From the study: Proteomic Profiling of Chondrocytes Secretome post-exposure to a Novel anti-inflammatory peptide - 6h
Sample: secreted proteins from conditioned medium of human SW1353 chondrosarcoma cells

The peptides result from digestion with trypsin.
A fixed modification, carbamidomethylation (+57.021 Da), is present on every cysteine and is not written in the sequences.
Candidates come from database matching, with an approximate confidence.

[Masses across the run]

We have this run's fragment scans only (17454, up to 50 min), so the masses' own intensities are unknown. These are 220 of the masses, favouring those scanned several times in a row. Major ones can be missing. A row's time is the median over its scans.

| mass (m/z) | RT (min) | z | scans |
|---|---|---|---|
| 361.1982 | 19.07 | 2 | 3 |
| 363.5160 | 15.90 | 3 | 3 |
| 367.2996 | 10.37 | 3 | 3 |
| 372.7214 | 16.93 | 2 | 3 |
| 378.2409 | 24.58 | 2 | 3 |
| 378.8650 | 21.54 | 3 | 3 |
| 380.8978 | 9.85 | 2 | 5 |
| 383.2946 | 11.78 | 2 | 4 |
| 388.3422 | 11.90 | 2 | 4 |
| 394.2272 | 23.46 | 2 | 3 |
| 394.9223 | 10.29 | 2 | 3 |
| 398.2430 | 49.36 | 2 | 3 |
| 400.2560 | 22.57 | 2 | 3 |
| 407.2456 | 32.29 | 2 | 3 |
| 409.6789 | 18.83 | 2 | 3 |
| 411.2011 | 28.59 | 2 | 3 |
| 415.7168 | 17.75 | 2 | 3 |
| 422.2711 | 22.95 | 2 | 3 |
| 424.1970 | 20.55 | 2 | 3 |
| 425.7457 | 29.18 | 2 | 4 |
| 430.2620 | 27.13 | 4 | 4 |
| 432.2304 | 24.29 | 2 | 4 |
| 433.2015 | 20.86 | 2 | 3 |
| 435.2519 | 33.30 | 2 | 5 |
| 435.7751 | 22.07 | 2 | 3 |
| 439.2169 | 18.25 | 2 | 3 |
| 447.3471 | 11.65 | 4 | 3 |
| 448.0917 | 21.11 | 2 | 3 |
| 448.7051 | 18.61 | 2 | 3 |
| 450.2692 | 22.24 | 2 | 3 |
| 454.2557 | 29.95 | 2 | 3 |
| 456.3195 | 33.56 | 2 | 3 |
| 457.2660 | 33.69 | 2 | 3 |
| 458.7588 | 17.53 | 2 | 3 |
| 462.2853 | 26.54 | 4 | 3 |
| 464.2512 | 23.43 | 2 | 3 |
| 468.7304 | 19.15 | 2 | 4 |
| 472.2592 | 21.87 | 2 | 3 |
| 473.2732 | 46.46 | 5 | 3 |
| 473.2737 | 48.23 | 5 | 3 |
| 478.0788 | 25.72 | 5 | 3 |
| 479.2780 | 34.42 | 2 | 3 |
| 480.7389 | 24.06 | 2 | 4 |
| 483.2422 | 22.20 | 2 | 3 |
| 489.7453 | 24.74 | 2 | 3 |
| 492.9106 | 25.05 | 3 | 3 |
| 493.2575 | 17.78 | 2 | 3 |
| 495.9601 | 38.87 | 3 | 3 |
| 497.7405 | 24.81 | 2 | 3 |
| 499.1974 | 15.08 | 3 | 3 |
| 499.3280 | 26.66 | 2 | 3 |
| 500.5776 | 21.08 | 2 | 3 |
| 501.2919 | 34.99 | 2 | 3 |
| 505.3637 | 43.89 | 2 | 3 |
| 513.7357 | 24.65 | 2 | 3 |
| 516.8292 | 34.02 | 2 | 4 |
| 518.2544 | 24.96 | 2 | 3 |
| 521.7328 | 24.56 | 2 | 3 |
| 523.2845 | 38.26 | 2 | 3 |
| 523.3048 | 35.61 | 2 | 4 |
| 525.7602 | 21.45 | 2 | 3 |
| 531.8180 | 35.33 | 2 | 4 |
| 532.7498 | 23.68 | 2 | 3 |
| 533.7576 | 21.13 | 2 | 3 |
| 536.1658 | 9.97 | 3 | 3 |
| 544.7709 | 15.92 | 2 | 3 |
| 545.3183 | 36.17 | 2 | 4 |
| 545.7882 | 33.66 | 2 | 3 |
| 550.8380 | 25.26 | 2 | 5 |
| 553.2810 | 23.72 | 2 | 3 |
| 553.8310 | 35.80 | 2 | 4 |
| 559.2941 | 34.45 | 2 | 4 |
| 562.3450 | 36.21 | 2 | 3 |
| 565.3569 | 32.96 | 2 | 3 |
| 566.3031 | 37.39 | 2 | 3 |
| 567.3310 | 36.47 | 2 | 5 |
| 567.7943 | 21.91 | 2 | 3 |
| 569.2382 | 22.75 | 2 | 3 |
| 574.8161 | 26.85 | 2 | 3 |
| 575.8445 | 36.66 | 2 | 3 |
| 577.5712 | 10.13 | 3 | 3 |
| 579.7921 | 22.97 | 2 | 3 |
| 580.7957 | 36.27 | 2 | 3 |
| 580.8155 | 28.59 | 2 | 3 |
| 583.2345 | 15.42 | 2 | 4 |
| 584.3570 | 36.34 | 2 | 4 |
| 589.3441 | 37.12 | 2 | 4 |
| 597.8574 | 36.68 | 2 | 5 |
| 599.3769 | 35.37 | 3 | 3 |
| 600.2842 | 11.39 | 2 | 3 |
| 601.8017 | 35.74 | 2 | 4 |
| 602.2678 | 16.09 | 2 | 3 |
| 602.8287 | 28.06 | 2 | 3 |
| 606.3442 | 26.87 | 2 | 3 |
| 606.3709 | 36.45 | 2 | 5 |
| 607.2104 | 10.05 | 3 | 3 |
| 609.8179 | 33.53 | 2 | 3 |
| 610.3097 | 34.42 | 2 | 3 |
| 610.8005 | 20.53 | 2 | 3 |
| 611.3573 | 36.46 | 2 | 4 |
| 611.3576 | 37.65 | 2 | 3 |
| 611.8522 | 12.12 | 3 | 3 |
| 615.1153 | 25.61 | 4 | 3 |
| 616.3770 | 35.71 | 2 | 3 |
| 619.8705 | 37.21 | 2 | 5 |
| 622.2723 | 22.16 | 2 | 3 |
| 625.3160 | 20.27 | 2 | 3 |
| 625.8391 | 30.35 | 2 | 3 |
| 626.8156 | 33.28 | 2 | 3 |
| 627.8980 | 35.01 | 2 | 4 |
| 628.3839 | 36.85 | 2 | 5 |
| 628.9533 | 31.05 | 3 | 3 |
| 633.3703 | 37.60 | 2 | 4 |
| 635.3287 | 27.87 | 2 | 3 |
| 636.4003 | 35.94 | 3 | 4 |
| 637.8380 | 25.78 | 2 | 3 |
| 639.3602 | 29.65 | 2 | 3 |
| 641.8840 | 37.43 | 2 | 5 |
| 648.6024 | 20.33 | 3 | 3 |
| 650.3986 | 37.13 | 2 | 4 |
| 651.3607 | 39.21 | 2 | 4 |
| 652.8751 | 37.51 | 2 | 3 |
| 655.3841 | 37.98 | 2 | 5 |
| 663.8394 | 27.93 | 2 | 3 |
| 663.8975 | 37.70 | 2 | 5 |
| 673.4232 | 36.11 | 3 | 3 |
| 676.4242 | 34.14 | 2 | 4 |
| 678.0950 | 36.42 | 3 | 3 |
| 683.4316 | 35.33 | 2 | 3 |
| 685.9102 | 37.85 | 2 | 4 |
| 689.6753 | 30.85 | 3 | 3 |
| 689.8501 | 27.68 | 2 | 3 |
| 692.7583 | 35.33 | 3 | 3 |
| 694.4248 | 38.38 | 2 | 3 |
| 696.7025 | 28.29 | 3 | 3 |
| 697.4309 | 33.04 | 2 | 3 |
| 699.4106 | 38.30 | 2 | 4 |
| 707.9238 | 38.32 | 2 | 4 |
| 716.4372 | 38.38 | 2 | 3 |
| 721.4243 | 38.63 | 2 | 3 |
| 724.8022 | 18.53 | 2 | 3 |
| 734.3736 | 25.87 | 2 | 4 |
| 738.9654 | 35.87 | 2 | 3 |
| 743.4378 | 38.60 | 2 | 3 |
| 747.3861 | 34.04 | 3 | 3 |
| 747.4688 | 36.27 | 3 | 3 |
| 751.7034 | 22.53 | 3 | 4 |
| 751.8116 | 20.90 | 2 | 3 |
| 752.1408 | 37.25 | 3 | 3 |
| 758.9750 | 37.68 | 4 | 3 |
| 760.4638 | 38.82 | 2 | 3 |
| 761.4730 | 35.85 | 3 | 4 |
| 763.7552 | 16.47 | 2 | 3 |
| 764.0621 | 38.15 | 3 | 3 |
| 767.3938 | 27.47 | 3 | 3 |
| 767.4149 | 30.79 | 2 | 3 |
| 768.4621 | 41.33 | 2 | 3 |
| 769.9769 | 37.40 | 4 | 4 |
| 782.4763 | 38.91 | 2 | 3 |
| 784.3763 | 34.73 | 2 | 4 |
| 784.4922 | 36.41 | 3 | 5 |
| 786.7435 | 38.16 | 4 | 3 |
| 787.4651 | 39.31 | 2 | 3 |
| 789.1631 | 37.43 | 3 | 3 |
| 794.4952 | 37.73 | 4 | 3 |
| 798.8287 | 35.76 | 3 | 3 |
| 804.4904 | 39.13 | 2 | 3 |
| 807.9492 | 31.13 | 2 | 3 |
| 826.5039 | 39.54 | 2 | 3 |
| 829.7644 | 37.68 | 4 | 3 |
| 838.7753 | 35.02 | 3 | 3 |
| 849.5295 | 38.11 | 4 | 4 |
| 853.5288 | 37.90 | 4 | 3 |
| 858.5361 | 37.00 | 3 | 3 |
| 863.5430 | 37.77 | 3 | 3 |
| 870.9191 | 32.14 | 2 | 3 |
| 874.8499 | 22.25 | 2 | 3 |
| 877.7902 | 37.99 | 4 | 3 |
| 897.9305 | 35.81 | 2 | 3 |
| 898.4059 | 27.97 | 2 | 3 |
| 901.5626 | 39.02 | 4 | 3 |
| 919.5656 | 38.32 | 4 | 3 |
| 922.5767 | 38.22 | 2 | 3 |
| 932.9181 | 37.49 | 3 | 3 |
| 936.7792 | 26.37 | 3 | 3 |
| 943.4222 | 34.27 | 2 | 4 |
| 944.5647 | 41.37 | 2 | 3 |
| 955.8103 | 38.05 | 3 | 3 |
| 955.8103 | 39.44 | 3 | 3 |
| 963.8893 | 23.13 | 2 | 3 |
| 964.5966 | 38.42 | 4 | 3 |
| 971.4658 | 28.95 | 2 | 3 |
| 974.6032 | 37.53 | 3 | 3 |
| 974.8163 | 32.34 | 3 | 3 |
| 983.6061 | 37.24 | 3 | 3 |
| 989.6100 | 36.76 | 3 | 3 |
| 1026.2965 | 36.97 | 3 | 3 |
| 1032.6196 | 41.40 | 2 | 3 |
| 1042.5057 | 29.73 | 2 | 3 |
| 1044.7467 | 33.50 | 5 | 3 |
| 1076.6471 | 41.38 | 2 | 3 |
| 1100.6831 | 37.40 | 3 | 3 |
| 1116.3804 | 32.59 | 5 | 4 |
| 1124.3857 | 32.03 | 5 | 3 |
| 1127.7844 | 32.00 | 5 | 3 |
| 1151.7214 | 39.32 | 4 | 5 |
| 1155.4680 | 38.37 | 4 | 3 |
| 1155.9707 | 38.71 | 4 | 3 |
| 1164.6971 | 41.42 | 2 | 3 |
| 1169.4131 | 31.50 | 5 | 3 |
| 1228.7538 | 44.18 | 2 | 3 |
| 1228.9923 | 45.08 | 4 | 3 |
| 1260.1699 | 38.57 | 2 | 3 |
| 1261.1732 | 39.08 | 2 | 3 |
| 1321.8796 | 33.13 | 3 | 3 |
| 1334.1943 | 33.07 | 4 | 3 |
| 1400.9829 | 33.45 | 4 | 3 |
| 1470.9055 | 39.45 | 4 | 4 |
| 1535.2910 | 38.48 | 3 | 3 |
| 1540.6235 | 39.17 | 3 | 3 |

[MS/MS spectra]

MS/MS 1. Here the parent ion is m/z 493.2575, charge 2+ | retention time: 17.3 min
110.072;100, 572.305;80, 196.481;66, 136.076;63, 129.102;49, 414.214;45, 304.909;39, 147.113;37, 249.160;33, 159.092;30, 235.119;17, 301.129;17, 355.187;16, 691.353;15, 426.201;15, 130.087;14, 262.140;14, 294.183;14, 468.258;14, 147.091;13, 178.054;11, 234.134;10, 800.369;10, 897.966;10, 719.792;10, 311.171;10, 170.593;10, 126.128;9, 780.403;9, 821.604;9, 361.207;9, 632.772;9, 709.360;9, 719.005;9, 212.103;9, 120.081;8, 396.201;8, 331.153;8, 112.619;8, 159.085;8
Fragment assignments:
110.072  imm H
129.102  y1-H2O
130.087  y1-NH3
136.076  imm Y
147.113  y1
212.103  int(PN)
235.119  int(HP)
249.160  a2
262.140  y2
301.129  int(YH)
311.171  int(PNV)
355.187  y6^2
361.207  y3
396.201  b3-H2O
414.214  b3
426.201  int(PNVD)
572.305  y5
691.353  y6-H2O
709.360  y6
Candidate sequences:
- IYHPNVDK: high, 98%
Source protein: Ubiquitin-conjugating enzyme E2 N (UBE2N, P61088) (or a close relative)

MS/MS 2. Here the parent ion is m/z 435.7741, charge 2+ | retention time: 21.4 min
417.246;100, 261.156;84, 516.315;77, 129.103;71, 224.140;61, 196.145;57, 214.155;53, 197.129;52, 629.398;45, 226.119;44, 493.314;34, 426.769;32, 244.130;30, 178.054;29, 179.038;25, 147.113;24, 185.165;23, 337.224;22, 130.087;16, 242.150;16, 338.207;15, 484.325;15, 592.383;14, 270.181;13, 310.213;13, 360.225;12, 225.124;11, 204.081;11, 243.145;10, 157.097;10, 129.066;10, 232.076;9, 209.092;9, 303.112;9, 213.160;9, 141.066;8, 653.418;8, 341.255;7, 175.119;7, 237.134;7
Fragment assignments:
129.103  y1-H2O
130.087  y1-NH3
147.113  y1
157.097  int(VG)
185.165  int(IV-CO)
213.160  int(IV)
214.155  a2
224.140  b2-H2O
225.124  b2-NH3
242.150  b2
243.145  y2-H2O
244.130  y2-NH3
261.156  y2
270.181  int(IVG)
337.224  b3-H2O
338.207  b3-NH3
360.225  y3
417.246  y4
426.769  parent-H2O^2
493.314  b5-H2O
516.315  y5
592.383  b6-H2O
629.398  y6
Candidate sequences:
- QLIVGVNK: high, 99%
Source protein: Elongation factor 1-alpha 1 (EEF1A1, P68104) (or a close relative)

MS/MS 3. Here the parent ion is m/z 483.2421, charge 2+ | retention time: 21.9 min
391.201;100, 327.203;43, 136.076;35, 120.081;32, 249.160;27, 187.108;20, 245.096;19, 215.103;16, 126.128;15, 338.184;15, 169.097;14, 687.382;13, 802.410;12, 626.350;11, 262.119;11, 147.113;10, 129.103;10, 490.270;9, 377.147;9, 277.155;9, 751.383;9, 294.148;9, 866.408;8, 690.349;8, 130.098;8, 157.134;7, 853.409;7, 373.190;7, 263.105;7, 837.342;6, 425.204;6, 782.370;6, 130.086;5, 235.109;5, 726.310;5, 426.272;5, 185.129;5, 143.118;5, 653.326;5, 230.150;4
Fragment assignments:
120.081  imm F
129.103  y1-H2O
130.086  y1-NH3
147.113  y1
187.108  a2
215.103  b2
230.150  y2-CH4SO
294.148  y2
327.203  y3-CH4SO
373.190  y3-H2O
377.147  int(DFN)
391.201  y3
426.272  y4-CH4SO
490.270  y4
687.382  y6-CH4SO
751.383  y6
802.410  y7-CH4SO
866.408  y7
Candidate sequences:
- VDFNVPM[Oxidation]K: high, 99%
Source protein: Phosphoglycerate kinase 1 (PGK1, P00558) (or a close relative)

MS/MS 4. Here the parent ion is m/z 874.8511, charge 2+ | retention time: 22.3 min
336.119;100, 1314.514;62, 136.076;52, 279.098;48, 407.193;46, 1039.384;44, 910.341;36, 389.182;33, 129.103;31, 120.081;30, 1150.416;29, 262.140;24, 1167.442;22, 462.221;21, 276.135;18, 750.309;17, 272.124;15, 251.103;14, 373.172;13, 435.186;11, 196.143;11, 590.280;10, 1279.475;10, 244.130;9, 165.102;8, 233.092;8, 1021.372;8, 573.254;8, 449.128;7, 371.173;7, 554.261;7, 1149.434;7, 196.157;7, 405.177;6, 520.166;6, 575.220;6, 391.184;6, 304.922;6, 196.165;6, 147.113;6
Fragment assignments:
120.081  imm F
129.103  y1-H2O
136.076  imm Y
147.113  y1
244.130  y2-H2O
251.103  a2
262.140  y2
272.124  int(N[Deamidated]GV)
276.135  int(FQ)
279.098  b2
336.119  b3
373.172  y3-H2O
391.184  y3
405.177  int(FQE)
407.193  a4
435.186  b4
449.128  int(CCQ)
462.221  y4
520.166  int(CCQA)
573.254  y5-NH3
575.220  y9-H2O^2
590.280  y5
750.309  y6
910.341  y7
1021.372  y8-H2O
1039.384  y8
1149.434  y9-H2O
1150.416  y9-NH3
1167.442  y9
1314.514  y10
Candidate sequences:
- YN[Deamidated]GVFQECCQAEDK: high, 98%
Source protein: Albumin (ALB, P02769, Bos taurus), a common contaminant

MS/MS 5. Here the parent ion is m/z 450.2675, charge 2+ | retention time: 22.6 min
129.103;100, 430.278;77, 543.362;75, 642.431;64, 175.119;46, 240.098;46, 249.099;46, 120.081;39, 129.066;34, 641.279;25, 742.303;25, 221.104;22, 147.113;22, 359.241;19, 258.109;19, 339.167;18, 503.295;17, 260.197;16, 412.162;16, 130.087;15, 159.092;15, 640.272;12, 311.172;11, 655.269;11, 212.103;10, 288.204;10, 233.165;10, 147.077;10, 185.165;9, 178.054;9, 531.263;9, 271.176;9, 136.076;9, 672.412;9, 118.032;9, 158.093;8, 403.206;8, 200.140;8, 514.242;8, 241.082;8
Fragment assignments:
158.093  y1-NH3
175.119  y1
240.098  b2-H2O
241.082  b2-NH3
258.109  b2
271.176  y2-NH3
288.204  y2
339.167  b3-H2O
359.241  y3
430.278  y4
543.362  y5
642.431  y6
Candidate sequences:
- EQVIAALR: fairly high, 90%
Source protein: UV excision repair protein RAD23 homolog B (RAD23B, P54727)

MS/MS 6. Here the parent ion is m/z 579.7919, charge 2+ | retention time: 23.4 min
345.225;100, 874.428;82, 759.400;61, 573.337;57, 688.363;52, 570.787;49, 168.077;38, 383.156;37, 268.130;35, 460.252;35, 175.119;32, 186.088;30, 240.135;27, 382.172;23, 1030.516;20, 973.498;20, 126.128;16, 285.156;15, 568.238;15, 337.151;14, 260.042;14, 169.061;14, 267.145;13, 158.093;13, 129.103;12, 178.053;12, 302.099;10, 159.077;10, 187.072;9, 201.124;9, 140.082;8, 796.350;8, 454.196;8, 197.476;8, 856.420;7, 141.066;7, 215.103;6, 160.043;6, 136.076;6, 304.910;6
Fragment assignments:
158.093  a2
159.077  int(DA-CO)
168.077  b2-H2O
169.061  b2-NH3
175.119  y1
186.088  b2
187.072  int(DA)
215.103  int(VD)
267.145  b3-H2O
268.130  b3-NH3
285.156  b3
302.099  int(DAD)
345.225  y3
382.172  b4-H2O
383.156  b4-NH3
454.196  b5-NH3
460.252  y4
568.238  b6-H2O
570.787  parent-H2O^2
573.337  y5
688.363  y6
759.400  y7
796.350  b8-H2O
856.420  y8-H2O
874.428  y8
973.498  y9
1030.516  y10
Candidate sequences:
- QGVDADIN[Deamidated]GLR: high, 99%
Source protein: Keratin, type I cytoskeletal 9 (KRT9, P35527) (or a close relative), a common contaminant

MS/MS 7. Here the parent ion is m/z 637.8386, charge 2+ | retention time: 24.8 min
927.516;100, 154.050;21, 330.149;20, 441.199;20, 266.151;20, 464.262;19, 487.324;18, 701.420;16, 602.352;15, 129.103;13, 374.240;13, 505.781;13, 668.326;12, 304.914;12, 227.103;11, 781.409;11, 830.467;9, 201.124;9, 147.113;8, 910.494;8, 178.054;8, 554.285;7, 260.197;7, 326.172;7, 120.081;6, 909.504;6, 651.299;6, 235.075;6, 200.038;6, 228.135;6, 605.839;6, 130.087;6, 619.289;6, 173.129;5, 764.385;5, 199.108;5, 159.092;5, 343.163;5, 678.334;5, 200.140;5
Fragment assignments:
129.103  y1-H2O
130.087  y1-NH3
147.113  y1
173.129  a2
199.108  int(PE-CO)
200.140  int(LN-CO)
201.124  b2
227.103  int(PE)
228.135  int(LN)
235.075  int(SM[Oxidation])
260.197  y2
326.172  int(PEV)
330.149  b3-H2O
343.163  int(DLN)
374.240  y3
441.199  int(PEVD)
464.262  y8^2
487.324  y4
554.285  int(PEVDL)
602.352  y5
605.839  parent-CH4SO^2
668.326  int(PEVDLN)
701.420  y6
830.467  y7
909.504  y8-H2O
910.494  y8-NH3
927.516  y8
Candidate sequences:
- ISM[Oxidation]PEVDLNLK: fairly high, 95%
Source protein: Neuroblast differentiation-associated protein AHNAK (AHNAK, Q09666)

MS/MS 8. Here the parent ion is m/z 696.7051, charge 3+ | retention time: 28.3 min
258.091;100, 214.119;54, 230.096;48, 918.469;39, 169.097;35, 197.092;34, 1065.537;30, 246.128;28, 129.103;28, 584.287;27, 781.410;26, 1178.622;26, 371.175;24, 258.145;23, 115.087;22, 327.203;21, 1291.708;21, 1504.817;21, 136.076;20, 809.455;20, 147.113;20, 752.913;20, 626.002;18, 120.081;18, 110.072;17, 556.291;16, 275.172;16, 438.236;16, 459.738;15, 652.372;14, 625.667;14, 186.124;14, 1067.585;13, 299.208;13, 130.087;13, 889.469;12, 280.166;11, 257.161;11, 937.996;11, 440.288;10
Fragment assignments:
110.072  imm H
120.081  imm F
129.103  y1-H2O
130.087  y1-NH3
136.076  imm Y
147.113  y1
186.124  a2
197.092  b2-NH3
214.119  b2
230.096  int(PC-CO)
257.161  y2-H2O
258.091  int(PC)
258.145  y2-NH3
275.172  y2
327.203  int(IGGV)
371.175  int(PCI)
438.236  y3
459.738  y7^2
556.291  a5
584.287  b5
625.667  y16^3
626.002  y16^3 isotope
652.372  y5
752.913  y13^2
781.410  y6
809.455  y14^2
889.469  y15^2
918.469  y7
937.996  y16^2
1065.537  y8
1178.622  y9
1291.708  y10
1504.817  y13
Candidate sequences:
- VNPCIGGVILFHETLYQK: high, 99%
Source protein: Fructose-bisphosphate aldolase A (ALDOA, P04075)

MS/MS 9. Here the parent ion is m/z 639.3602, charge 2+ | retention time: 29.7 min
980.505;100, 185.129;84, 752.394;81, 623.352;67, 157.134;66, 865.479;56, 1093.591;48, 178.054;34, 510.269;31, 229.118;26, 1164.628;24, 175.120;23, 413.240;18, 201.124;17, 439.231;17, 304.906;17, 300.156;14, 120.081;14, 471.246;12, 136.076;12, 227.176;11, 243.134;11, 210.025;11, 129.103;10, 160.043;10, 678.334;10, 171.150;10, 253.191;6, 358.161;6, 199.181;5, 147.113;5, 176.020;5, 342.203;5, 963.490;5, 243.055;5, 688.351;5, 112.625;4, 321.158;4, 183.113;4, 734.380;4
Fragment assignments:
136.076  imm Y
157.134  a2
175.120  y1
185.129  b2
201.124  int(LD-CO)
229.118  int(LD)
243.134  int(LE)
300.156  int(ALD)
321.158  y2-NH3
342.203  int(LDL)
358.161  int(DLE)
413.240  b4
439.231  y3
471.246  int(LDLE)
510.269  y4
623.352  y5
734.380  y6-H2O
752.394  y6
865.479  y7
980.505  y8
1093.591  y9
1164.628  y10
Candidate sequences:
- LALDLEIATYR: medium, 65%
- LALDIEIATYR: very low, 30%
The I/L forms fit the peaks equally well.
Source protein: Keratin, type II cytoskeletal 1 (KRT1, P04264) (or a close relative), a common contaminant

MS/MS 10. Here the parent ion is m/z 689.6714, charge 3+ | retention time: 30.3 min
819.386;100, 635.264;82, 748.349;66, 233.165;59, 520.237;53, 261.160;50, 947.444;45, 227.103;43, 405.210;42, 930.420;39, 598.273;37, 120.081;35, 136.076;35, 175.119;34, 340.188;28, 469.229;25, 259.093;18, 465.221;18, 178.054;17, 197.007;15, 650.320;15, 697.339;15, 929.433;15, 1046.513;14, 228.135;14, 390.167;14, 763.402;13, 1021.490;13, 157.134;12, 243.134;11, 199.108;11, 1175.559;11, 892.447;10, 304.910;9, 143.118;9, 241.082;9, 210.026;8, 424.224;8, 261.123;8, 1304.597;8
Fragment assignments:
120.081  imm F
136.076  imm Y
175.119  y1
199.108  int(PE-CO)
227.103  int(PE)
228.135  int(VQ)
233.165  a2
241.082  int(EE-H2O)
243.134  int(EI)
259.093  int(EE)
261.123  int(YP)
261.160  b2
340.188  int(PEI)
390.167  int(YPE)
405.210  y3
424.224  b3
465.221  y8-H2O^2
469.229  int(PEIE)
520.237  y4
598.273  int(PEIEE)
635.264  y5
650.320  b5
697.339  int(PEIEEV)
748.349  y6
763.402  b6
819.386  y7
892.447  b7
929.433  y8-H2O
930.420  y8-NH3
947.444  y8
1021.490  b8
1046.513  y9
1175.559  y10
1304.597  y11
Candidate sequences:
- IFYPEIEEVQALDDTER: high, 99%
Source protein: Deoxyuridine 5'-triphosphate nucleotidohydrolase, mitochondrial (DUT, P33316)

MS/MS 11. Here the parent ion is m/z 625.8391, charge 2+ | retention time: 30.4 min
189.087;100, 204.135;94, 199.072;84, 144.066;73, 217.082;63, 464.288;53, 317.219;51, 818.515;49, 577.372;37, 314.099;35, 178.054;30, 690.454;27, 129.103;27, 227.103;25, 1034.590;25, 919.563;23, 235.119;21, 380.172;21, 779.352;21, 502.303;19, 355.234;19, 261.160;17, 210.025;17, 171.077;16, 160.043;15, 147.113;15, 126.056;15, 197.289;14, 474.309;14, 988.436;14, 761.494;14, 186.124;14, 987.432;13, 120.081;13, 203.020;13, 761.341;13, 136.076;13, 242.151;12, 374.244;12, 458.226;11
Fragment assignments:
120.081  imm F
129.103  y1-H2O
147.113  y1
186.124  y2-H2O
189.087  a2
199.072  b2-H2O
204.135  y2
217.082  b2
242.151  int(GAL)
261.160  int(LF)
314.099  b3-H2O
317.219  y3
355.234  int(GALL)
374.244  int(LLF)
464.288  y4
577.372  y5
690.454  y6
761.494  y7
818.515  y8
919.563  y9
1034.590  y10
Candidate sequences:
- DTDTGALLFIGK: high, 99%
Source protein: Pigment epithelium-derived factor (SERPINF1, Q95121, Bos taurus), a common contaminant

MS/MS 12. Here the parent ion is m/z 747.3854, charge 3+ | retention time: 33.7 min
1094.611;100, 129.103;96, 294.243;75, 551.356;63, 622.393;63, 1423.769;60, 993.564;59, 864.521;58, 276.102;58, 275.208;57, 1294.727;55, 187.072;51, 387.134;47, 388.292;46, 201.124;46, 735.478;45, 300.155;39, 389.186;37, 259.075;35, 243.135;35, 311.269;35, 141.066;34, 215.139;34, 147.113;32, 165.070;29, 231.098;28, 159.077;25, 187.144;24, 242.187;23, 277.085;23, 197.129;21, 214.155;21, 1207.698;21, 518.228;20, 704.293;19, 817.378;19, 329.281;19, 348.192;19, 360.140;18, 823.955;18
Fragment assignments:
129.103  y1-H2O
147.113  y1
159.077  a2
187.072  b2
187.144  int(LT-CO)
197.129  int(LT-H2O)
201.124  int(SL)
215.139  int(LT)
231.098  int(TE)
242.187  int(LK)
243.135  int(LE)
259.075  int(EM[Oxidation]-H2O)
275.208  y2
276.102  int(M[Oxidation]Q)
277.085  int(EM[Oxidation])
300.155  b3
348.192  int(LAY)
360.140  int(TEE)
388.292  y3
389.186  int(M[Oxidation]QI)
518.228  int(LEM[Oxidation]Q)
551.356  y4
622.393  y5
704.293  b6
735.478  y6
817.378  b7
823.955  y14-H2O^2
864.521  y7
993.564  y8
1094.611  y9
1207.698  y10
1294.727  y11
1423.769  y12
Candidate sequences:
- ADLEM[Oxidation]QIESLTEELAYLKK: high, 99%
Source protein: Keratin, type I cytoskeletal 10 (KRT10, P13645) (or a close relative), a common contaminant

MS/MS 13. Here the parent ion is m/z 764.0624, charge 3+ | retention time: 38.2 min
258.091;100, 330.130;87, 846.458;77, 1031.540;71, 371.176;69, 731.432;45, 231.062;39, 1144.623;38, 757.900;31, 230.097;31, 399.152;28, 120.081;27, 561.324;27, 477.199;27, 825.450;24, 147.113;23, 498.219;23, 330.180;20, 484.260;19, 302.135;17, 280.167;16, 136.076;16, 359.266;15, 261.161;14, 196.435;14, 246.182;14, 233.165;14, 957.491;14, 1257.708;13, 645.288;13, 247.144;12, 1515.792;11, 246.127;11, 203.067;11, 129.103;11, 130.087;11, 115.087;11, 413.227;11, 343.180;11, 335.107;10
Fragment assignments:
120.081  imm F
129.103  y1-H2O
130.087  y1-NH3
147.113  y1
203.067  a2
230.097  int(PC-CO)
231.062  b2
233.165  int(FL-CO)
246.182  y2
247.144  int(VF)
258.091  int(PC)
261.161  int(FL)
302.135  a3
330.130  b3
359.266  y3
371.176  int(PCI)
477.199  b4
484.260  int(PCIL)
561.324  y5
731.432  y7
757.900  y14^2
846.458  y8
957.491  y9-NH3
1031.540  y10
1144.623  y11
1257.708  y12
Candidate sequences:
- DDVFLSVPCILGQN[Deamidated]GISDLVK: high, 99%
Source protein: L-lactate dehydrogenase A chain (LDHA, P00338)

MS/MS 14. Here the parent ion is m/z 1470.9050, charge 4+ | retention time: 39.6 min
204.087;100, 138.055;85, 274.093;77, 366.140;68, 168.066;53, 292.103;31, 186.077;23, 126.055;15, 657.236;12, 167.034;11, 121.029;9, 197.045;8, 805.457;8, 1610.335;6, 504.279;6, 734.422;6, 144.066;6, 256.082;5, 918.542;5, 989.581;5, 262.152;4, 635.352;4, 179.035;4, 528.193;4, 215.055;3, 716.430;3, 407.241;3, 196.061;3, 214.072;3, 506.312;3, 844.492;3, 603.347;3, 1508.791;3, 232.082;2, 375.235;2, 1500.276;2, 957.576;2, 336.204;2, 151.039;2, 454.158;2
Fragment assignments:
138.055  ox HexNAc fragment
144.066  ox HexNAc fragment
168.066  ox HexNAc-2H2O
186.077  ox HexNAc-H2O
204.087  ox HexNAc
262.152  y2
336.204  b3
366.140  ox HexHexNAc
375.235  y3
407.241  b4
504.279  y4
506.312  b5
528.193  ox Hex2HexNAc
603.347  y5
635.352  b6
716.430  y6
734.422  b7
805.457  b8
844.492  y7
918.542  b9
957.576  y8
989.581  b10
1508.791  Y0^2
1610.335  Y1^2
Candidate sequences:
- VVHAVEVALATFNAESNGSYLQLVEISR carrying about 2864 Da of N-glycan of unsettled composition: fairly high, 90%
Source protein: Alpha-2-HS-glycoprotein (AHSG, P12763, Bos taurus), a common contaminant

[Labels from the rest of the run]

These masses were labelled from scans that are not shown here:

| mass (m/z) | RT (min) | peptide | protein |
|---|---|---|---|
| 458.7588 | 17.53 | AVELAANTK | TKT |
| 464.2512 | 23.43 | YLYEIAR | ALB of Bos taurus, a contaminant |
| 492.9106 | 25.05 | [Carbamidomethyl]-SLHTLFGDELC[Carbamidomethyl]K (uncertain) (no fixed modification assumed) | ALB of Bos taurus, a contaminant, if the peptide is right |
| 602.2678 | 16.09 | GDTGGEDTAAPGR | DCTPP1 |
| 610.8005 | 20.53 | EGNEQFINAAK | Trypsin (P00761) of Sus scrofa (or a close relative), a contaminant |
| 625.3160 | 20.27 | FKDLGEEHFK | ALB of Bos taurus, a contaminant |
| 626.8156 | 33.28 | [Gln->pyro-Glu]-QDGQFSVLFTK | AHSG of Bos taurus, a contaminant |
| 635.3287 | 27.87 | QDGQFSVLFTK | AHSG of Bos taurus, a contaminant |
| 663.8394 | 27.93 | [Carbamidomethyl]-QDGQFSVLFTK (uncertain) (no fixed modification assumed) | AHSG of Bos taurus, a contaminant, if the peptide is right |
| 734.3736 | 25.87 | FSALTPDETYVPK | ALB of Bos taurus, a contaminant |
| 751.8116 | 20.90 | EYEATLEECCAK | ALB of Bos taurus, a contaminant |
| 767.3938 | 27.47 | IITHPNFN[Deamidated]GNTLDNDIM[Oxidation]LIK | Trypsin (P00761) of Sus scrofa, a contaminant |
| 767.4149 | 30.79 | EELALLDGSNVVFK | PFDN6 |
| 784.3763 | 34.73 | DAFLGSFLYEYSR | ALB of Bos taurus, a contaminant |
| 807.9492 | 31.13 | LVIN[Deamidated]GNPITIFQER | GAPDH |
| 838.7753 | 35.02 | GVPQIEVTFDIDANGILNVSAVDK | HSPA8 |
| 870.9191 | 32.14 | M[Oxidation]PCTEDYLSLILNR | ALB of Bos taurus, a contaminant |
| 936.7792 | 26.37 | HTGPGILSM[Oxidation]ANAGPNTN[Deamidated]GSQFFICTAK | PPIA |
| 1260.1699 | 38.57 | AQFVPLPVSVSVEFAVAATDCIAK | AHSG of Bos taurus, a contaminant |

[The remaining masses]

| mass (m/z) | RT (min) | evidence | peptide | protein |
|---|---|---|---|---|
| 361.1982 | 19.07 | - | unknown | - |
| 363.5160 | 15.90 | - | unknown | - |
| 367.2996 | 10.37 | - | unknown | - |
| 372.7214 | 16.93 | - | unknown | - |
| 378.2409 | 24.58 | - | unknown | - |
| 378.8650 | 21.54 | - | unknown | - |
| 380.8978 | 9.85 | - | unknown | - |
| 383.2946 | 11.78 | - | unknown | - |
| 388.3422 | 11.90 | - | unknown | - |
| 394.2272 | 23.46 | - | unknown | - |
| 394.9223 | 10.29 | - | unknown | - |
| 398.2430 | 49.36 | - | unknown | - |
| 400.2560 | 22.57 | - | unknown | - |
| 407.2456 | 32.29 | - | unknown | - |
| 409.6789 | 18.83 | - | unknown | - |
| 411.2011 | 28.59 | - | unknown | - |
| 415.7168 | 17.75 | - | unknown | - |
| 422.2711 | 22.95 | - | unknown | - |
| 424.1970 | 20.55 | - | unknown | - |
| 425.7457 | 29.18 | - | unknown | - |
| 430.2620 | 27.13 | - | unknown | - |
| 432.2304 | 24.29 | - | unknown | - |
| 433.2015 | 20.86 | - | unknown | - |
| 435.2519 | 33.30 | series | likely an ethoxylated polymer, in a series with steps of C2H4O | - |
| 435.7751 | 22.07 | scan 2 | QLIVGVNK | EEF1A1 (or a close relative) |
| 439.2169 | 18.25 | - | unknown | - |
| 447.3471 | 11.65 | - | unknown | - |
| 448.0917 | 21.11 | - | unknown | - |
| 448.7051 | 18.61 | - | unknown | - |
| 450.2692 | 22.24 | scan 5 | EQVIAALR | RAD23B |
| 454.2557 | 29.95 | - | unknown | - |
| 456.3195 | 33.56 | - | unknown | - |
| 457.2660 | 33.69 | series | likely an ethoxylated polymer, in a series with steps of C2H4O | - |
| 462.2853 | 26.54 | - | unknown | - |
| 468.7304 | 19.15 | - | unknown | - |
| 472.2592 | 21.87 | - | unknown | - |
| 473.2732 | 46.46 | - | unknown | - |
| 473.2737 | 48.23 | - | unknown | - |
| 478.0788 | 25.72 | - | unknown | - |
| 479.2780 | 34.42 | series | likely an ethoxylated polymer, in a series with steps of C2H4O | - |
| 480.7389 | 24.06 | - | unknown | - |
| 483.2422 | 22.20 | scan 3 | VDFNVPM[Oxidation]K | PGK1 (or a close relative) |
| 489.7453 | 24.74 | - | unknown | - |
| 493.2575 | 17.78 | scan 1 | IYHPNVDK | UBE2N (or a close relative) |
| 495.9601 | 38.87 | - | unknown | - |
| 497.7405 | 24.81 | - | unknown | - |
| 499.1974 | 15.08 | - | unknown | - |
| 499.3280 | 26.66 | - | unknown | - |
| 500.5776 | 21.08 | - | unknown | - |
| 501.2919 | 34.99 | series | likely an ethoxylated polymer, in a series with steps of C2H4O | - |
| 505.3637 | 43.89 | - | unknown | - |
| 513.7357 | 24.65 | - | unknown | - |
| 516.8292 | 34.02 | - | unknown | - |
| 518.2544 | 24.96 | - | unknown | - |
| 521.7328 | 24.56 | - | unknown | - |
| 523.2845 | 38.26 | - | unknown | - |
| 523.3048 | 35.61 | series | likely an ethoxylated polymer, in a series with steps of C2H4O | - |
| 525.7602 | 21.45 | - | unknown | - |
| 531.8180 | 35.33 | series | likely an ethoxylated polymer, in a series with steps of C2H4O | - |
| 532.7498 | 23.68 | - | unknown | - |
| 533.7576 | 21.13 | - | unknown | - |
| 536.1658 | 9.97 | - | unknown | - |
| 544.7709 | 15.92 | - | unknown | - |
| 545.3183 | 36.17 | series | likely an ethoxylated polymer, in a series with steps of C2H4O | - |
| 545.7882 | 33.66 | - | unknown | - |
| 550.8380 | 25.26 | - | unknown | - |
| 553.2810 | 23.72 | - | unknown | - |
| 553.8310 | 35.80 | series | likely an ethoxylated polymer, in a series with steps of C2H4O | - |
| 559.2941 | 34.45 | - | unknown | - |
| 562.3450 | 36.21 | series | likely an ethoxylated polymer, in a series with steps of C2H4O | - |
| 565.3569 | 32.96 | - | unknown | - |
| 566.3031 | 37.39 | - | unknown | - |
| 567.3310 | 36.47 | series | likely an ethoxylated polymer, in a series with steps of C2H4O | - |
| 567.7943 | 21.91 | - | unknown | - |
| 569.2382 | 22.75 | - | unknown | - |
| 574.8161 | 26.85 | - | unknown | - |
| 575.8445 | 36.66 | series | likely an ethoxylated polymer, in a series with steps of C2H4O | - |
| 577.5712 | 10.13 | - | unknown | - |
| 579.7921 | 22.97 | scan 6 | QGVDADIN[Deamidated]GLR | KRT9 (or a close relative), a contaminant |
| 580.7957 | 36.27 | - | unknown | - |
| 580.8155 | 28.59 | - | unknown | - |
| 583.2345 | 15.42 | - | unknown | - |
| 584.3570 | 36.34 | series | likely an ethoxylated polymer, in a series with steps of C2H4O | - |
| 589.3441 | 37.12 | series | likely an ethoxylated polymer, in a series with steps of C2H4O | - |
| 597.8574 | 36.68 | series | likely an ethoxylated polymer, in a series with steps of C2H4O | - |
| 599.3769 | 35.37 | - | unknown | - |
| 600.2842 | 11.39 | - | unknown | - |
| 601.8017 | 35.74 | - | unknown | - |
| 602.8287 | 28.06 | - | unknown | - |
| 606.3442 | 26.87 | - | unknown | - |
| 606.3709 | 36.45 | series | likely an ethoxylated polymer, in a series with steps of C2H4O | - |
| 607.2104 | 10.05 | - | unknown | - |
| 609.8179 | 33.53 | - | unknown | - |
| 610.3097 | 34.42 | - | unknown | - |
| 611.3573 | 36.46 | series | likely an ethoxylated polymer, in a series with steps of C2H4O | - |
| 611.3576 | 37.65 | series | likely an ethoxylated polymer, in a series with steps of C2H4O | - |
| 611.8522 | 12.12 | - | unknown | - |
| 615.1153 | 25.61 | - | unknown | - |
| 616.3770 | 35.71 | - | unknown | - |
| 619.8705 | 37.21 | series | likely an ethoxylated polymer, in a series with steps of C2H4O | - |
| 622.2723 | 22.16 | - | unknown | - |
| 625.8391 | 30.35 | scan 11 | DTDTGALLFIGK | SERPINF1 of Bos taurus, a contaminant |
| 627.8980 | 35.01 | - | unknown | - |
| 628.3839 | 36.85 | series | likely an ethoxylated polymer, in a series with steps of C2H4O | - |
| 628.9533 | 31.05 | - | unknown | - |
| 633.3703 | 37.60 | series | likely an ethoxylated polymer, in a series with steps of C2H4O | - |
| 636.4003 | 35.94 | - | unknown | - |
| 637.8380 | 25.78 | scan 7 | ISM[Oxidation]PEVDLNLK | AHNAK |
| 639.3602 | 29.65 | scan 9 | LALDLEIATYR (I or L uncertain) | KRT1 (or a close relative), a contaminant |
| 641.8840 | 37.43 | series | likely an ethoxylated polymer, in a series with steps of C2H4O | - |
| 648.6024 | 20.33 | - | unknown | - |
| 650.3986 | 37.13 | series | likely an ethoxylated polymer, in a series with steps of C2H4O | - |
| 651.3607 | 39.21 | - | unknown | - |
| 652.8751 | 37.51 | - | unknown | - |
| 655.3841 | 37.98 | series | likely an ethoxylated polymer, in a series with steps of C2H4O | - |
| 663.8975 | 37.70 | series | likely an ethoxylated polymer, in a series with steps of C2H4O | - |
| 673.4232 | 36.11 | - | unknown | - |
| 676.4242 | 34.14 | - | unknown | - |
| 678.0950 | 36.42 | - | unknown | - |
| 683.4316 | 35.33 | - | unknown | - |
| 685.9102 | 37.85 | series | likely an ethoxylated polymer, in a series with steps of C2H4O | - |
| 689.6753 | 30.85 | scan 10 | IFYPEIEEVQALDDTER | DUT |
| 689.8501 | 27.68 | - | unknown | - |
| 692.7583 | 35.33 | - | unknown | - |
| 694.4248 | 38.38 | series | likely an ethoxylated polymer, in a series with steps of C2H4O | - |
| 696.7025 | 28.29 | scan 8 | VNPCIGGVILFHETLYQK | ALDOA |
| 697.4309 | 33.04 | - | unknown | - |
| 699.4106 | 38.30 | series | likely an ethoxylated polymer, in a series with steps of C2H4O | - |
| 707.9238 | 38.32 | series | likely an ethoxylated polymer, in a series with steps of C2H4O | - |
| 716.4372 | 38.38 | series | likely an ethoxylated polymer, in a series with steps of C2H4O | - |
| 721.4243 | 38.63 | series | likely an ethoxylated polymer, in a series with steps of C2H4O | - |
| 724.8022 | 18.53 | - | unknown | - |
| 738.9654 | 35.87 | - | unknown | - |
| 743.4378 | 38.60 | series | likely an ethoxylated polymer, in a series with steps of C2H4O | - |
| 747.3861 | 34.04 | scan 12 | ADLEM[Oxidation]QIESLTEELAYLKK | KRT10 (or a close relative), a contaminant |
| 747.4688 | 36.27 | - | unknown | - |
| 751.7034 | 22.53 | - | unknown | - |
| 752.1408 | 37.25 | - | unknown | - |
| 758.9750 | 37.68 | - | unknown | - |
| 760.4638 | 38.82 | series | likely an ethoxylated polymer, in a series with steps of C2H4O | - |
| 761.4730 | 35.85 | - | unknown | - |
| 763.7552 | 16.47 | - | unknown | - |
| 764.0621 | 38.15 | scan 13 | DDVFLSVPCILGQN[Deamidated]GISDLVK | LDHA |
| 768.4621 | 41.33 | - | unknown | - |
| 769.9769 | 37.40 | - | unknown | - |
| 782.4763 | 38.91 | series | likely an ethoxylated polymer, in a series with steps of C2H4O | - |
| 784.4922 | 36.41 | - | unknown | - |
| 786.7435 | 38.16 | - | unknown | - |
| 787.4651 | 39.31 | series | likely an ethoxylated polymer, in a series with steps of C2H4O | - |
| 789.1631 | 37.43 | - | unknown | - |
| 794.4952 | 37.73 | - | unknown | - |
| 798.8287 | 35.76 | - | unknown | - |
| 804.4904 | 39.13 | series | likely an ethoxylated polymer, in a series with steps of C2H4O | - |
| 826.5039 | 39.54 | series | likely an ethoxylated polymer, in a series with steps of C2H4O | - |
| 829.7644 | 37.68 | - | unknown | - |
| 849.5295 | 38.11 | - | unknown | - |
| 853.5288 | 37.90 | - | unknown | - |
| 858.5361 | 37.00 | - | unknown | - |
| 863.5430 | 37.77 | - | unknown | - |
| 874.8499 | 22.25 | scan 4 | YN[Deamidated]GVFQECCQAEDK | ALB of Bos taurus, a contaminant |
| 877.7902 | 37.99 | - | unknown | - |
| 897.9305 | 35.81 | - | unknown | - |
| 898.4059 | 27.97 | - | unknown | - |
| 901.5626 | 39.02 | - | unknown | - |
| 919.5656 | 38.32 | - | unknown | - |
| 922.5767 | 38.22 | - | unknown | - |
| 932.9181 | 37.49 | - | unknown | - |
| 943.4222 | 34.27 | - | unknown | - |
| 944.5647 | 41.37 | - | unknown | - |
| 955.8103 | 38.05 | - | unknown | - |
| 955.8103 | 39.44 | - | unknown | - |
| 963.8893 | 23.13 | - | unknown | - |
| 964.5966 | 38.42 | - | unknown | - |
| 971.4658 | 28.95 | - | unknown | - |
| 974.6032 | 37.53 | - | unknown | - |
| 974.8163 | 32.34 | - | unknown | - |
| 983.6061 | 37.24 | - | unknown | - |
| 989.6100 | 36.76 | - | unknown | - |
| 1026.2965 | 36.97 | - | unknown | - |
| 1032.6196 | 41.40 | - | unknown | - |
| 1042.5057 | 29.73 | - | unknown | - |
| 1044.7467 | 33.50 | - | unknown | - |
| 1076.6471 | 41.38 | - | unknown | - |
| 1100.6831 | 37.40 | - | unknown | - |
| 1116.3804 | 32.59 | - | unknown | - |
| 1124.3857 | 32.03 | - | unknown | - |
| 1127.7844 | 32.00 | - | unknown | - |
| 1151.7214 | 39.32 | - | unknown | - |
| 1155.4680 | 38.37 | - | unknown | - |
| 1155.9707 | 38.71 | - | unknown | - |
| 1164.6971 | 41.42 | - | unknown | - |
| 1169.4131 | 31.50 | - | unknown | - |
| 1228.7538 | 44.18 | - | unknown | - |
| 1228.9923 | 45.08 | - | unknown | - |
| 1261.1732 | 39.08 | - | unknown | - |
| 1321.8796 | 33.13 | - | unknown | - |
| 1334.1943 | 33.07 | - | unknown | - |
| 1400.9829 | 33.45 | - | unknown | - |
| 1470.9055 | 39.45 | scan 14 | VVHAVEVALATFNAESNGSYLQLVEISR carrying about 2864 Da of N-glycan of unsettled composition | AHSG of Bos taurus, a contaminant |
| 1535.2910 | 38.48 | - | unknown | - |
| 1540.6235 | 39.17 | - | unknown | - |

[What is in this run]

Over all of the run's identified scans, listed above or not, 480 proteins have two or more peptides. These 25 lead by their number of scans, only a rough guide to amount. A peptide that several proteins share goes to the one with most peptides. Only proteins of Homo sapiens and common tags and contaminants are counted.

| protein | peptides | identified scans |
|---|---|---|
| Albumin (ALB, P02769, Bos taurus), a common contaminant | 76 | 180 |
| Neuroblast differentiation-associated protein AHNAK (AHNAK, Q09666) | 98 | 107 |
| Heat shock cognate 71 kDa protein (HSPA8, P11142) | 41 | 77 |
| Vinculin (VCL, P18206) | 54 | 72 |
| Alpha-2-HS-glycoprotein (AHSG, P12763, Bos taurus), a common contaminant | 30 | 72 |
| Alpha-2-macroglobulin (A2M, Q7SIH1, Bos taurus), a common contaminant | 51 | 65 |
| Complement C3 (C3, Q2UVX4, Bos taurus), a common contaminant | 49 | 55 |
| Moesin (MSN, P26038) | 36 | 53 |
| Keratin, type I cytoskeletal 10 (KRT10, P13645), a common contaminant | 32 | 52 |
| Keratin, type II cytoskeletal 1 (KRT1, P04264), a common contaminant | 31 | 50 |
| Pyruvate kinase PKM (PKM, P14618) | 29 | 50 |
| Trypsin (P00761, Sus scrofa), a common contaminant | 22 | 50 |
| Keratin, type II cytoskeletal 2 epidermal (KRT2, P35908), a common contaminant | 35 | 47 |
| Keratin, type I cytoskeletal 9 (KRT9, P35527), a common contaminant | 27 | 47 |
| Filamin-C (FLNC, Q14315) | 41 | 45 |
| Plastin-2 (LCP1, P13796) | 29 | 45 |
| Fructose-bisphosphate aldolase A (ALDOA, P04075) | 26 | 42 |
| Transketolase (TKT, P29401) | 24 | 42 |
| L-lactate dehydrogenase A chain (LDHA, P00338) | 24 | 41 |
| Alpha-enolase (ENO1, P06733) | 26 | 40 |
| Annexin A2 (ANXA2, P07355) | 23 | 37 |
| Alpha-actinin-4 (ACTN4, O43707) | 32 | 36 |
| Actin, cytoplasmic 2 (ACTG1, P63261) | 18 | 34 |
| Elongation factor 1-alpha 1 (EEF1A1, P68104) (or a close relative) | 20 | 32 |
| Elongation factor 2 (EEF2, P13639) | 27 | 30 |